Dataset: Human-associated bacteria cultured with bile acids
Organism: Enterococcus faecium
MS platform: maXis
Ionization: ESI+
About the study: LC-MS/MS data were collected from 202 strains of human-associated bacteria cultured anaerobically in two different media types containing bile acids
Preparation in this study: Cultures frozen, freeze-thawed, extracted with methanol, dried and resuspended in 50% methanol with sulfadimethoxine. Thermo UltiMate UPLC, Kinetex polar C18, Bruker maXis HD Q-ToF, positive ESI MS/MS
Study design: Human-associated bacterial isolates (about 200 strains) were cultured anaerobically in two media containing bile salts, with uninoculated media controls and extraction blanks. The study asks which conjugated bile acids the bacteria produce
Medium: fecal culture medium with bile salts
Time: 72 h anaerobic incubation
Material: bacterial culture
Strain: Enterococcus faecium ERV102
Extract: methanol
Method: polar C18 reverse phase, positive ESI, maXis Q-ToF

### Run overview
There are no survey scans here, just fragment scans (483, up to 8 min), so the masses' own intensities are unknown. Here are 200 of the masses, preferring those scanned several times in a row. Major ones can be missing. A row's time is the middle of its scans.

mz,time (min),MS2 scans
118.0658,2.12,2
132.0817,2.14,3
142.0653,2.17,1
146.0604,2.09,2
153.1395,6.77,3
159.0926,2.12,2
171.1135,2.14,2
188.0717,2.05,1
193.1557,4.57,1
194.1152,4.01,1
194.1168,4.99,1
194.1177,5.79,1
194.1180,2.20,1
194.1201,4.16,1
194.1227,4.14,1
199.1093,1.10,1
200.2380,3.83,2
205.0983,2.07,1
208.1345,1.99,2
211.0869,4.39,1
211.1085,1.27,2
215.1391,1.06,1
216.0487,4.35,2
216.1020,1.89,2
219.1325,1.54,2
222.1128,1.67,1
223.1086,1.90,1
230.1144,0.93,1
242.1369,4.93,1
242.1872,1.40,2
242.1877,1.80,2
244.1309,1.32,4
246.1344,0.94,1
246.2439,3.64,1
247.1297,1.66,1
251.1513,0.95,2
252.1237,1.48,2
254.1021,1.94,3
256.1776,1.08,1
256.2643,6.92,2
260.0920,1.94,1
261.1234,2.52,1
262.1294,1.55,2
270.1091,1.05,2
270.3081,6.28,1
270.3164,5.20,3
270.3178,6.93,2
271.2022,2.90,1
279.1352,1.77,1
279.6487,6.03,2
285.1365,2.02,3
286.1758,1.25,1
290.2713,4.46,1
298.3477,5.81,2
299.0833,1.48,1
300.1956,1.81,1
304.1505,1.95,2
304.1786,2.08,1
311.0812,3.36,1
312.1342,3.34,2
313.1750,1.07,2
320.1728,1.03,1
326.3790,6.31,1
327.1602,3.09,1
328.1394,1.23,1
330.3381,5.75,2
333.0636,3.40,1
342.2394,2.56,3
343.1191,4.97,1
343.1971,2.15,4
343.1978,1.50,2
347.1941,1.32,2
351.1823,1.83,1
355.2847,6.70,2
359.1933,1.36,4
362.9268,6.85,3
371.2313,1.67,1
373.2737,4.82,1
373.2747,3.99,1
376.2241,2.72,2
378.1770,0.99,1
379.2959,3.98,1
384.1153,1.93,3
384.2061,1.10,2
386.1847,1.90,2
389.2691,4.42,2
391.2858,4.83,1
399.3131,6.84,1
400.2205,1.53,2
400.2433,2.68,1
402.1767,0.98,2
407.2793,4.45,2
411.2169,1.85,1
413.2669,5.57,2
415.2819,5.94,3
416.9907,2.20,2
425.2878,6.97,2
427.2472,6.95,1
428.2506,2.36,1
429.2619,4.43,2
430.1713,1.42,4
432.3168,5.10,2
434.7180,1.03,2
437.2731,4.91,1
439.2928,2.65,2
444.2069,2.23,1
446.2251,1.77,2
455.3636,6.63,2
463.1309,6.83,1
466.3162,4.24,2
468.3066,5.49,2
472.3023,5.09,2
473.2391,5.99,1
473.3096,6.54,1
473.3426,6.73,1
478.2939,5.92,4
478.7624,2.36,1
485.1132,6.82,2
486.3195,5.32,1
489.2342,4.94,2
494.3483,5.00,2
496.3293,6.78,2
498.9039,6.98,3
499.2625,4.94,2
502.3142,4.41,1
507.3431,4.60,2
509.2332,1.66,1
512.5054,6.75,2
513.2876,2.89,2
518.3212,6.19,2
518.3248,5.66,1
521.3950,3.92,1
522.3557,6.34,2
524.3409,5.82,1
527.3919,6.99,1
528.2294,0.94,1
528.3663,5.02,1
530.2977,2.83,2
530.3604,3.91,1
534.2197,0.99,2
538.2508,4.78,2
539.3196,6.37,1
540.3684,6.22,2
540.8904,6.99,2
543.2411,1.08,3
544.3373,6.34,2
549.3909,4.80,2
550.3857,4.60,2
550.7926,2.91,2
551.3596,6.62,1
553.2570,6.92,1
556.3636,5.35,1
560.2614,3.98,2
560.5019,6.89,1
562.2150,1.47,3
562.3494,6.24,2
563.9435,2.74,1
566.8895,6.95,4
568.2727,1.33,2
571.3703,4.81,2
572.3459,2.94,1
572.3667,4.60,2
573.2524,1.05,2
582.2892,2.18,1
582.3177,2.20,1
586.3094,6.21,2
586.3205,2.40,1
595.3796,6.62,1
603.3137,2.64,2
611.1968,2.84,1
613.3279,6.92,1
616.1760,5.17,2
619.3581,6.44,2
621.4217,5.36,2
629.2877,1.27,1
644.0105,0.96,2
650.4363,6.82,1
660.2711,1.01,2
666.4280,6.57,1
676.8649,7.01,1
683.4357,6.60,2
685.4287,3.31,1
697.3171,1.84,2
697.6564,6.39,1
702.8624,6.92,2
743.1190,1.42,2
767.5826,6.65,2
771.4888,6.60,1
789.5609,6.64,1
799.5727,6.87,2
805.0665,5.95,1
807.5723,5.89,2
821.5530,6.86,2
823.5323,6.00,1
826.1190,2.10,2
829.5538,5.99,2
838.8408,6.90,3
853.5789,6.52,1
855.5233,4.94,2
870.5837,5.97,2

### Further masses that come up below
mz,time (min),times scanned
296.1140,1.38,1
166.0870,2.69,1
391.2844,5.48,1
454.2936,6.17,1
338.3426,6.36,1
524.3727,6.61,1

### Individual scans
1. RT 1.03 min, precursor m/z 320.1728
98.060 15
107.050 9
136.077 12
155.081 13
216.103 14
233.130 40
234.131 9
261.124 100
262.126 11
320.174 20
Tentatively N=C(N)NCCCC1NC(=O)C(Cc2ccc(O)cc2)NC1=O or a related isomer (C15H21N5O3, [M+H]+). Estimated probability 0.68.
Peak formulas, by exact mass: 98.060: C5H8NO+; 107.050: C7H7O+; 136.077: C8H10NO+ (C7H12N4O2 lost); 155.081: C7H11N2O2+ (C8H11N3O lost); 216.103: C13H14NO2+ (C2H8N4O lost); 233.130: C13H17N2O2+ (C2H5N3O lost); 261.124: C14H17N2O3+ (CH5N3 lost); 320.174: C15H22N5O3+ (precursor)

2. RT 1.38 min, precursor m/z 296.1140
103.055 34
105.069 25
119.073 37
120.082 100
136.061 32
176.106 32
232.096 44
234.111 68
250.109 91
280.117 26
Tentatively 2-[[(1R)-1-carboxy-2-phenylethyl]amino]pentanedioic acid, O=C(O)CCC(NC(Cc1ccccc1)C(=O)O)C(=O)O or a related isomer (C14H17NO6, [M+H]+). Estimated probability 0.65.
Peak formulas, by exact mass: 103.055: C8H7+ (C6H11NO6 lost); 105.069: C8H9+ (C6H9NO6 lost); 119.073: C8H9N+•; 120.082: C8H10N+ (C6H8O6 lost); 136.061: C4H10NO4+ (C10H8O2 lost); 250.109: C13H16NO4+ (CH2O2 lost)
Possible structures for C14H17NO6 [M+H]+ (probability): 2-[[(1R)-1-carboxy-2-phenylethyl]amino]pentanedioic acid, O=C(O)CCC(NC(Cc1ccccc1)C(=O)O)C(=O)O (27%); none of these (73%)

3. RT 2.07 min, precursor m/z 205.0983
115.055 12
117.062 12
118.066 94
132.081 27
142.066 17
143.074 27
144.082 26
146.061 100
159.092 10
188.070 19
[M+H]+, C11H12N2O2, NC(Cc1c[nH]c2ccccc12)C(=O)O, Tryptophan [level 2]. Compound class: Organoheterocyclic compounds / Indoles and derivatives.
Peak formulas, by exact mass: 115.055: C9H7+ (C2H6N2O2 lost); 118.066: C8H8N+ (piece *c1c[nH]c2ccccc12); 132.081: C9H10N+ (piece *Cc1c[nH]c2ccccc12); 142.066: C10H8N+ (CH5NO2 lost); 143.074: C10H9N+•; 144.082: C10H10N+ (CH3NO2 lost); 146.061: C9H8NO+ (C2H5NO lost); 159.092: C10H11N2+ tryptophan immonium

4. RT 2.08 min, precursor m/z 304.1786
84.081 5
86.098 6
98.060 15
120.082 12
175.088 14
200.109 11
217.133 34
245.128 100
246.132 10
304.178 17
[M+H]+ of C15H21N5O2; probably N=C(N)NCCCC1NC(=O)C(Cc2ccccc2)NC1=O or a near isomer. Estimated probability 0.73. Likely class: Carboxylic acids and derivatives.
Peak formulas, by exact mass: 84.081: C5H10N+; 86.098: C5H12N+; 98.060: C5H8NO+; 120.082: C8H10N+ (C7H12N4O2 lost); 175.088: C10H11N2O+ (C5H11N3O lost); 217.133: C11H15N5+•; 245.128: C14H17N2O2+ (CH5N3 lost); 304.178: C15H22N5O2+ (precursor)

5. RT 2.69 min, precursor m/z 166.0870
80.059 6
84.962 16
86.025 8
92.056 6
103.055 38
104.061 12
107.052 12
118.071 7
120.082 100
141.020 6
[M+H]+ of C9H11NO2, probably Phenylalanine, NC(Cc1ccccc1)C(=O)O. Estimated probability 0.83. Likely class: Carboxylic acids and derivatives. A better scan would help confirm this.
Peak formulas, by exact mass: 103.055: C8H7+ (CH5NO2 lost); 120.082: C8H10N+ phenylalanine immonium
Possible structures for C9H11NO2 [M+H]+ (probability): Phenylalanine, NC(Cc1ccccc1)C(=O)O (83%); none of these (17%)

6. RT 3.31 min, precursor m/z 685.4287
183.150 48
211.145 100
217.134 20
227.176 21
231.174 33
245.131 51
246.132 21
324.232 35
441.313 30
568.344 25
Tentatively CCC(C)C(NC(=O)C(NC(=O)C1CCCN1C(=O)C(Cc1ccccc1)NC(=O)C1CCCN1)C(C)CC)C(=O)NC(C(=O)O)C(C)C or a related isomer (C36H56N6O7, [M+H]+). Estimated probability 0.51. Likely class: Polypeptides.
Peak formulas, by exact mass: 183.150: C10H19N2O+; 211.145: C11H19N2O2+; 217.134: C13H17N2O+; 227.176: C12H23N2O2+; 441.313: C27H41N2O3+
Possible structures for C36H56N6O7 [M+H]+ (probability): CCC(C)C(NC(=O)C(NC(=O)C1CCCN1C(=O)C(Cc1ccccc1)NC(=O)C1CCCN1)C(C)CC)C(=O)NC(C(=O)O)C(C)C (15%); none of these (85%)

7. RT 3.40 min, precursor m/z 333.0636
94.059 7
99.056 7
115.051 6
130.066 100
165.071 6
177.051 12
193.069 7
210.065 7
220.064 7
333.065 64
[M+Na]+ of C12H14N4O4S; probably Sulfadimethoxine, COc1cc(NS(=O)(=O)c2ccc(N)cc2)nc(OC)n1 or a near isomer. Another ion of the same compound would help confirm this. Estimated probability 0.80.
Peak formulas, by exact mass: 99.056: C4H7N2O+; 130.066: C9H8N+; 177.051: C6H8N3NaO2+•; 210.065: C10H9N3NaO+ (C2H5NO3S lost); 333.065: C12H14N4NaO4S+ (precursor)

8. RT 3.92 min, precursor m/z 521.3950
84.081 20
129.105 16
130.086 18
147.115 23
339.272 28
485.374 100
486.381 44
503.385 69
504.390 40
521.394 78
[M+H]+ of C30H52N2O5. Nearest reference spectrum Lys-DCA, C12(C)C(O)CC3C(CCC4CC(O)CCC43C)C1CCC2C(C)CCC(=O)NC(CCCCN)C(=O)O; the fit is partial, so an isomer is as likely. Could also be Lys-CDCA (CC(CCC(=O)NC(CCCCN)C(=O)O)C1CCC2C3C(O)CC4CC(O)CCC4(C)C3CCC12C).
Peak formulas, by exact mass: 84.081: C5H10N+; 130.086: C6H12NO2+; 485.374: C30H49N2O3+ (2 H2O lost); 486.381: C30H50N2O3+•; 503.385: C30H51N2O4+ (H2O lost); 521.394: C30H53N2O5+ (precursor)

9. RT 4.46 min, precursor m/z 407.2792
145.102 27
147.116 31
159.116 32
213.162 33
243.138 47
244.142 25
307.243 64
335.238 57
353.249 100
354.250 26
Level 3: C24H38O5 | [M+H]+ | 3-alpha-7-beta-12-keto or isomer | CC(CCC(=O)O)C1CCC2C3C(O)CC4CC(O)CCC4(C)C3CC(=O)C12C. Class: Lipids and lipid-like molecules > Steroids and steroid derivatives.
Peak formulas, by exact mass: 145.102: C11H13+; 307.243: C23H31+; 335.238: C24H31O+; 353.249: C24H33O2+ (3 H2O lost)

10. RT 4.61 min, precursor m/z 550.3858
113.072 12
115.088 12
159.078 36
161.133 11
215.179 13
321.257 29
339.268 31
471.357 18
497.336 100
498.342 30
[M+H]+ of Citrulline-DCA (C30H51N3O6); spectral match. CC(CCC(=O)NC(CCCNC(N)=O)C(=O)O)C1CCC2C3CCC4CC(O)CCC4(C)C3CC(O)C12C A positional isomer or stereoisomer could give the same spectrum.
Peak formulas, by exact mass: 113.072: C5H9N2O+; 115.088: C5H11N2O+; 159.078: C6H11N2O3+ (piece *C(CCCNC(N)=O)C(=O)O); 161.133: C12H17+; 215.179: C16H23+; 497.336: C30H45N2O4+ (2 H2O + NH3 lost)

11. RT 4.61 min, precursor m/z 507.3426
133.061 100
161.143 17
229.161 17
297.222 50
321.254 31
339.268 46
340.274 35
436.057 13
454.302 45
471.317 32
Tentatively Asn-UDCA, CC(CCC(=O)NC(CC(N)=O)C(=O)O)C1CCC2C3C(O)CC4CC(O)CCC4(C)C3CCC12C or a related isomer (C28H46N2O6, [M+H]+). Estimated probability 0.58. Likely class: Steroids and steroid derivatives.
Peak formulas, by exact mass: 133.061: C4H9N2O3+; 297.222: C21H29O+; 321.254: C19H33N2O2+ (C9H14O4 lost)

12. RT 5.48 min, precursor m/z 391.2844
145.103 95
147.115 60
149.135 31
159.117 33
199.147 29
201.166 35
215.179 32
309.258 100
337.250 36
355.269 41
Tentatively 12-Ketolithocholic acid, CC(CCC(=O)O)C1CCC2C3CCC4CC(O)CCC4(C)C3CC(=O)C12C or a related isomer (C24H38O4, [M+H]+). Some main peaks are unassigned, so the spectrum may be mixed.

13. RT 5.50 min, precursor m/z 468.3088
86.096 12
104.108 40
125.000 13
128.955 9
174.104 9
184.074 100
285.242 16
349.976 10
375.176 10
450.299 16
[M+H]+ of LPC 14:0, C22H46NO7P (rule-based lipid annotation). The spectrum gives chain length, not branching or attachment site.
Peak formulas, by exact mass: 86.096: C5H12N+; 104.108: C5H14NO+; 125.000: C2H6O4P+; 184.074: C5H15NO4P+; 285.242: C17H33O3+ (C5H14NO4P lost); 450.299: C22H45NO6P+ (H2O lost)

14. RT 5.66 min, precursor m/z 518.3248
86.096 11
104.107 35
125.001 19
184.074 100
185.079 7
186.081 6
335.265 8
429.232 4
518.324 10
lysophosphatidylcholine; LPC 18:3; C26H48NO7P; [M+H]+. Double-bond position and branching are not determined.
Peak formulas, by exact mass: 86.096: C5H12N+; 104.107: C5H14NO+; 125.001: C2H6O4P+; 184.074: C5H15NO4P+; 518.324: C26H49NO7P+ (precursor)

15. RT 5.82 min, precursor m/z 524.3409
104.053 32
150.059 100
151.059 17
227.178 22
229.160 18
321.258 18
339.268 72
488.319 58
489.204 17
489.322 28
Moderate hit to Met-DCA, CSCCC(NC(=O)CCC(C)C1CCC2C3CCC4CC(O)CCC4(C)C3CC(O)C12C)C(=O)O; C29H49NO5S as [M+H]+. The formula is firmer than the structure.
Peak formulas, by exact mass: 104.053: C4H10NS+; 150.059: C5H12NO2S+; 151.059: C9H11S+; 229.160: C16H21O+; 339.268: C24H35O+; 488.319: C29H46NO3S+ (2 H2O lost)

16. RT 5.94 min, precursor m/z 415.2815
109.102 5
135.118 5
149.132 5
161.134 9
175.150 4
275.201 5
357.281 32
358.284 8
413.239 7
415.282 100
C24H40O4, [M+Na]+: ChenoDeoxyCholic acid or an isomer (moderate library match). CC(CCC(=O)O)C1CCC2C3C(O)CC4CC(O)CCC4(C)C3CCC12C The spectrum does not separate it from Isodeoxycholic acid (CC(CCC(=O)O)C1CCC2C3C(O)CC4CCCCC4(C)C3CC(O)C12C). Belongs to Steroids and steroid derivatives.
Peak formulas, by exact mass: 109.102: C8H13+; 135.118: C10H15+; 149.132: C11H17+; 161.134: C12H17+; 175.150: C13H19+; 357.281: C24H37O2+; 415.282: C24H40NaO4+ (precursor)

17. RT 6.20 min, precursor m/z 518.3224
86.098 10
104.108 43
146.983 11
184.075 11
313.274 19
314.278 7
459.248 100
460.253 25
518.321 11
C24H50NO7P, [M+Na]+: LPC 16:0 or an isomer (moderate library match). Branching and the place of the chain on the backbone are not determined. Compound class: lysophosphatidylcholine.
Peak formulas, by exact mass: 104.108: C5H14NO+; 146.983: C2H5NaO4P+; 313.274: C19H37O3+; 459.248: C21H41NaO7P+ (C3H9N lost); 518.321: C24H50NNaO7P+ (precursor)

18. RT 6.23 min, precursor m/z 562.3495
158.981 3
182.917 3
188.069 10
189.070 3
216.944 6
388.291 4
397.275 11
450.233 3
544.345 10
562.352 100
[M+Na]+ of C33H49NO5; probably Phe-DCA, CC(CCC(=O)NC(Cc1ccccc1)C(=O)O)C1CCC2C3CCC4CC(O)CCC4(C)C3CC(O)C12C or a near isomer.

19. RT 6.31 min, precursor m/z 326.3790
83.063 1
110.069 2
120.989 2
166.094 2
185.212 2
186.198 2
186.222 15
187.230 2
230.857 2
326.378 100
Tentatively Didecyl-dimethylammonium, CCCCCCCCCC[N+](C)(C)CCCCCCCCCC or a related isomer (C22H48N, [M]+).

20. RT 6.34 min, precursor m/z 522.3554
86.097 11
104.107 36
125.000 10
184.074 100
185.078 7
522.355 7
lysophosphatidylcholine; LPC 18:1; C26H52NO7P; [M+H]+. Double-bond position and branching are not determined.
Peak formulas, by exact mass: 86.097: C5H12N+; 104.107: C5H14NO+; 125.000: C2H6O4P+; 184.074: C5H15NO4P+; 522.355: C26H53NO7P+ (precursor)

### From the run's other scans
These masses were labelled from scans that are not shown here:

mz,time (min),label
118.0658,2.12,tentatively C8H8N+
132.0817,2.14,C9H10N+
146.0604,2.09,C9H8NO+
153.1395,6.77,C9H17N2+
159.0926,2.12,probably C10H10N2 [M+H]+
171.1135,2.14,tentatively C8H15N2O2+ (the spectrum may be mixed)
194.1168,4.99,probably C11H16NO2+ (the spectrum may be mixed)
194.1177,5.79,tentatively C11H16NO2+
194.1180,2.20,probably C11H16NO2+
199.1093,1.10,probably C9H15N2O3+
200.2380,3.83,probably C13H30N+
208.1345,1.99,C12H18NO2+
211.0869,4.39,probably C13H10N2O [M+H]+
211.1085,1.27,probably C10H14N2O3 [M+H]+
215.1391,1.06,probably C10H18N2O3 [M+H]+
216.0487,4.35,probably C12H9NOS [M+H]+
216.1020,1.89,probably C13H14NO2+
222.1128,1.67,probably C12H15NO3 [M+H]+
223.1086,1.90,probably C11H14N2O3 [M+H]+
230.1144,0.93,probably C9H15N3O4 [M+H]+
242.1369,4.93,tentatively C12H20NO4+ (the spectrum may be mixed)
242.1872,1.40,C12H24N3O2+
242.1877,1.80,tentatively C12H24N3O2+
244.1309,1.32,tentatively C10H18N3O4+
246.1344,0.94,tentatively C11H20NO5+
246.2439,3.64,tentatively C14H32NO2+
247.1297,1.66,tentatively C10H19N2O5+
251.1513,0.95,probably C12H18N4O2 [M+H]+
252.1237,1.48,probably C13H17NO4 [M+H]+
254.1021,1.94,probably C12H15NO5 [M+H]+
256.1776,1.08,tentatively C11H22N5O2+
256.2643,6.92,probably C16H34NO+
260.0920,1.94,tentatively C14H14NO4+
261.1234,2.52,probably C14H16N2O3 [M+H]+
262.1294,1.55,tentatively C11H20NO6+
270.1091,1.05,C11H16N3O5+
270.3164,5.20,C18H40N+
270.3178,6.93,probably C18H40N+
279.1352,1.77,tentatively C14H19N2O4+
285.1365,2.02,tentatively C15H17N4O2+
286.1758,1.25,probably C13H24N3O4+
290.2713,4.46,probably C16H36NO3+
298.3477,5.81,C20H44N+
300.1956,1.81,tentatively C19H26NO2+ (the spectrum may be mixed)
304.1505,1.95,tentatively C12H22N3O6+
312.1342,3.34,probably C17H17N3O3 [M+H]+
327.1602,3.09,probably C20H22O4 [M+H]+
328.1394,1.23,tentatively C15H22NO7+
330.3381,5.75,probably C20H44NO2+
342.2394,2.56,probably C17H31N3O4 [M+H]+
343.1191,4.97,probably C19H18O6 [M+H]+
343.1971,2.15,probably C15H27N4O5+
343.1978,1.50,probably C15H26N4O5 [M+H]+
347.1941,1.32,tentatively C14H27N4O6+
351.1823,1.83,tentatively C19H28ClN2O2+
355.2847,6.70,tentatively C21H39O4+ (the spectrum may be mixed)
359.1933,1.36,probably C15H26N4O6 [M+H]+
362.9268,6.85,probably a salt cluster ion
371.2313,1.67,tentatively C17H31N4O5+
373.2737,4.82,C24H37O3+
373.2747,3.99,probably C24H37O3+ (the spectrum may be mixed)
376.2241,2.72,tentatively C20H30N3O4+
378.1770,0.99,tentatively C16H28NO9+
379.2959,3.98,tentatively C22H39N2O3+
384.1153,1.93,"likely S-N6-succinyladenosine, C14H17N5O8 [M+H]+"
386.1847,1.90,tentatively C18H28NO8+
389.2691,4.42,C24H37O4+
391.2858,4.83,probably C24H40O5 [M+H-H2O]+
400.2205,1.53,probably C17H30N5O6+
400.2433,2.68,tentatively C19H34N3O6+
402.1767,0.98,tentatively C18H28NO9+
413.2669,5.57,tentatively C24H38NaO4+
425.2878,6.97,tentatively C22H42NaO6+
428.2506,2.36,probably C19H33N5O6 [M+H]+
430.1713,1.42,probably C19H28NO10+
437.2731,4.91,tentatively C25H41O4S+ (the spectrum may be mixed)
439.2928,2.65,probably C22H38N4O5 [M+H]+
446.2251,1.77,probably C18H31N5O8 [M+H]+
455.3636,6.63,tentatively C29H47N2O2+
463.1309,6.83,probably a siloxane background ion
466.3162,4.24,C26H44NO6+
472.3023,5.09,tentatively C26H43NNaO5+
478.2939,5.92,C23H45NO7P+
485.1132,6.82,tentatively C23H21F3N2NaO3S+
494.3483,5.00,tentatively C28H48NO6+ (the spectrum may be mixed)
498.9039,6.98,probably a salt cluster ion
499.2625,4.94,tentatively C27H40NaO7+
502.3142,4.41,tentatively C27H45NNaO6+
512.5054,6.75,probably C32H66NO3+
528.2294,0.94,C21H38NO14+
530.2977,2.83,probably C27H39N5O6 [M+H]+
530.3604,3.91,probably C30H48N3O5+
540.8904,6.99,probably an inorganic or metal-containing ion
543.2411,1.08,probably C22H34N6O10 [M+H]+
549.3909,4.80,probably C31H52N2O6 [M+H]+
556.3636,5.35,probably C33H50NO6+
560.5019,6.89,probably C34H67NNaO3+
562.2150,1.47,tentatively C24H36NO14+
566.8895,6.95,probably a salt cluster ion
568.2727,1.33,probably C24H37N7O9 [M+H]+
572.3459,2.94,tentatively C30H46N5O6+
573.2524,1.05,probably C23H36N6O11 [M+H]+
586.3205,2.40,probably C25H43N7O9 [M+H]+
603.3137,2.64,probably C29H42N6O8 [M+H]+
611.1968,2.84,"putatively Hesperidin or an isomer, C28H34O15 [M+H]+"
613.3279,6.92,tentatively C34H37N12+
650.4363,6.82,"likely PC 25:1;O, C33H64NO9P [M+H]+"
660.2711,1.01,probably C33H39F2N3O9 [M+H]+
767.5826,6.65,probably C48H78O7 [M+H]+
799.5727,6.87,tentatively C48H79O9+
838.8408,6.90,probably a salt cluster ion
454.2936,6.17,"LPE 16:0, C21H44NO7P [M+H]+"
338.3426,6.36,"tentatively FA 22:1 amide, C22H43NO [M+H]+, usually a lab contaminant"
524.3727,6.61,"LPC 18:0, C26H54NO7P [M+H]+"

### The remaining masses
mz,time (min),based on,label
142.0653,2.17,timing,probably [M+H-NH3]+ of the molecule that gives 159.0926 (C10H10N2)
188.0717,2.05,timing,probably [M+H-NH3]+ of the molecule that gives 205.0983 (putatively Tryptophan)
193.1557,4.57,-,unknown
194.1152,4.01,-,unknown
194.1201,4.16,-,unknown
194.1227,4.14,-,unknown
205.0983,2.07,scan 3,"putatively Tryptophan, C11H12N2O2 [M+H]+"
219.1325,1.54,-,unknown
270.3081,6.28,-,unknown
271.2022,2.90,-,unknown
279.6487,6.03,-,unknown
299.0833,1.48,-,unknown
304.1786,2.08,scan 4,"likely N=C(N)NCCCC1NC(=O)C(Cc2ccccc2)NC1=O or an isomer, C15H21N5O2 [M+H]+"
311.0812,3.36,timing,"probably [M+H]+ of the molecule that gives 333.0636 (likely Sulfadimethoxine or an isomer), often an added standard"
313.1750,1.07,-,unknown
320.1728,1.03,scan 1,"tentatively N=C(N)NCCCC1NC(=O)C(Cc2ccc(O)cc2)NC1=O or an isomer, C15H21N5O3 [M+H]+"
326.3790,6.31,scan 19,"tentatively Didecyl-dimethylammonium or an isomer, C22H48N [M]+, usually a lab contaminant"
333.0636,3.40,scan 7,"likely Sulfadimethoxine or an isomer, C12H14N4O4S [M+Na]+, often an added standard"
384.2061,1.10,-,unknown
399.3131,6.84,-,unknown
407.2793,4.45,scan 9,"tentatively 3-alpha-7-beta-12-keto or an isomer, C24H38O5 [M+H]+"
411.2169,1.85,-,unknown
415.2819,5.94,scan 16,"tentatively ChenoDeoxyCholic acid or an isomer, C24H40O4 [M+Na]+"
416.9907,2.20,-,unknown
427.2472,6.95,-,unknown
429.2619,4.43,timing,probably [M+Na]+ of the molecule that gives 407.2793 (tentatively 3-alpha-7-beta-12-keto or an isomer)
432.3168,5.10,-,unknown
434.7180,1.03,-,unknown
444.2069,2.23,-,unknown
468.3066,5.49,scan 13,"LPC 14:0, C22H46NO7P [M+H]+"
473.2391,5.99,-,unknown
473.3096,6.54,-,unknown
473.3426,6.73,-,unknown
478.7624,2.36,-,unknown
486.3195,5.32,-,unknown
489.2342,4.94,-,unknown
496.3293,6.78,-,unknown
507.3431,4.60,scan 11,"tentatively Asn-UDCA or an isomer, C28H46N2O6 [M+H]+"
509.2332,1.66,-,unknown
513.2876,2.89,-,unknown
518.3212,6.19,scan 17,"tentatively LPC 16:0 or an isomer, C24H50NO7P [M+Na]+"
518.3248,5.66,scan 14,"LPC 18:3, C26H48NO7P [M+H]+"
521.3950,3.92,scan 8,"tentatively Lys-DCA or an isomer, C30H52N2O5 [M+H]+"
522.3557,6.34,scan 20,"LPC 18:1, C26H52NO7P [M+H]+"
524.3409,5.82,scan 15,"tentatively Met-DCA or an isomer, C29H49NO5S [M+H]+"
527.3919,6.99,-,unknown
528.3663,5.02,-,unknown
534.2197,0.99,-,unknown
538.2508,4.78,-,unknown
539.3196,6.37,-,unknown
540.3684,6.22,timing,probably [M+H]+ of the molecule that gives 562.3494 (likely Phe-DCA or an isomer)
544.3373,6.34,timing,probably [M+Na]+ of the molecule that gives 522.3557 (LPC 18:1)
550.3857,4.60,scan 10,"putatively Citrulline-DCA, C30H51N3O6 [M+H]+"
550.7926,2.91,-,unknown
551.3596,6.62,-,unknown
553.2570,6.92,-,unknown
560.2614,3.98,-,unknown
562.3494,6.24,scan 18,"likely Phe-DCA or an isomer, C33H49NO5 [M+Na]+"
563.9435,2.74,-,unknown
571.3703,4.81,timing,probably [M+Na]+ of the molecule that gives 549.3909 (C31H52N2O6)
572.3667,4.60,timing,probably [M+Na]+ of the molecule that gives 550.3857 (putatively Citrulline-DCA)
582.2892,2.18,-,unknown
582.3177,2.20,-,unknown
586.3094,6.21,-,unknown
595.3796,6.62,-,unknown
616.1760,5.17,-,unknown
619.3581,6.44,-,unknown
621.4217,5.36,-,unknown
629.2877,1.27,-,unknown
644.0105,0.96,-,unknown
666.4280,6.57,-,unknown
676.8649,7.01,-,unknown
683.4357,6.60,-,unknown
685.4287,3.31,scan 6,"tentatively CCC(C)C(NC(=O)C(NC(=O)C1CCCN1C(=O)C(Cc1ccccc1)NC(=O)C1CCCN1)C(C)CC)C(=O)NC(C(=O)O)C(C)C or an isomer, C36H56N6O7 [M+H]+"
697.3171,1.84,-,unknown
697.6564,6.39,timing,"probably [2M+Na]+ of the molecule that gives 338.3426 (tentatively FA 22:1 amide), usually a lab contaminant"
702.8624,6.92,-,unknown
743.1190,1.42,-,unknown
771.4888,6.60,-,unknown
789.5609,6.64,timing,probably [M+Na]+ of the molecule that gives 767.5826 (C48H78O7)
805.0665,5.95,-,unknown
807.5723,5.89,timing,probably [2M+Na]+ of the molecule that gives 415.2819 (tentatively ChenoDeoxyCholic acid or an isomer)
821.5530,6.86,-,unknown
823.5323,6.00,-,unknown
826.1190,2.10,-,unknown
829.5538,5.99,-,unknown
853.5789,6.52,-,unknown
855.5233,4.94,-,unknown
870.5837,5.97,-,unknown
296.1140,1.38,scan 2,"tentatively 2-[[(1R)-1-carboxy-2-phenylethyl]amino]pentanedioic acid or an isomer, C14H17NO6 [M+H]+"
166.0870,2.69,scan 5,"likely Phenylalanine, C9H11NO2 [M+H]+"
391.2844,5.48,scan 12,"tentatively 12-Ketolithocholic acid or an isomer, C24H38O4 [M+H]+ (the spectrum may be mixed)"

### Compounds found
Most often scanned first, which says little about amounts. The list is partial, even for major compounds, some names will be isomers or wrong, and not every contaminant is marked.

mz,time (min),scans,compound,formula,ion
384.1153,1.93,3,likely S-N6-succinyladenosine,C14H17N5O8,[M+H]+
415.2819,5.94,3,tentatively ChenoDeoxyCholic acid or an isomer,C24H40O4,[M+Na]+
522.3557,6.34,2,LPC 18:1,C26H52NO7P,[M+H]+
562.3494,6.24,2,likely Phe-DCA or an isomer,C33H49NO5,[M+Na]+
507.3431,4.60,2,tentatively Asn-UDCA or an isomer,C28H46N2O6,[M+H]+
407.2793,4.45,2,tentatively 3-alpha-7-beta-12-keto or an isomer,C24H38O5,[M+H]+
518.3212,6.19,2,tentatively LPC 16:0 or an isomer,C24H50NO7P,[M+Na]+
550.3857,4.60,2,putatively Citrulline-DCA,C30H51N3O6,[M+H]+
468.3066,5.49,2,LPC 14:0,C22H46NO7P,[M+H]+
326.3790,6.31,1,"tentatively Didecyl-dimethylammonium or an isomer, usually a lab contaminant",C22H48N,[M]+
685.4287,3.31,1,tentatively CCC(C)C(NC(=O)C(NC(=O)C1CCCN1C(=O)C(Cc1ccccc1)NC(=O)C1CCCN1)C(C)CC)C(=O)NC(C(=O)O)C(C)C or an isomer,C36H56N6O7,[M+H]+
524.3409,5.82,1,tentatively Met-DCA or an isomer,C29H49NO5S,[M+H]+
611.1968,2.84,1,putatively Hesperidin or an isomer,C28H34O15,[M+H]+
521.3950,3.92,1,tentatively Lys-DCA or an isomer,C30H52N2O5,[M+H]+
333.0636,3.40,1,"likely Sulfadimethoxine or an isomer, often an added standard",C12H14N4O4S,[M+Na]+
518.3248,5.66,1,LPC 18:3,C26H48NO7P,[M+H]+
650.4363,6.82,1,likely PC 25:1;O,C33H64NO9P,[M+H]+
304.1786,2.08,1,likely N=C(N)NCCCC1NC(=O)C(Cc2ccccc2)NC1=O or an isomer,C15H21N5O2,[M+H]+
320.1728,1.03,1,tentatively N=C(N)NCCCC1NC(=O)C(Cc2ccc(O)cc2)NC1=O or an isomer,C15H21N5O3,[M+H]+
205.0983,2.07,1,putatively Tryptophan,C11H12N2O2,[M+H]+
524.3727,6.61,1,LPC 18:0,C26H54NO7P,[M+H]+
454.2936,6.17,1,LPE 16:0,C21H44NO7P,[M+H]+
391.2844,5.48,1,tentatively 12-Ketolithocholic acid or an isomer (the spectrum may be mixed),C24H38O4,[M+H]+
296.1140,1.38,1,tentatively 2-[[(1R)-1-carboxy-2-phenylethyl]amino]pentanedioic acid or an isomer,C14H17NO6,[M+H]+
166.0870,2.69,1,likely Phenylalanine,C9H11NO2,[M+H]+
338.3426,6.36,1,"tentatively FA 22:1 amide, usually a lab contaminant",C22H43NO,[M+H]+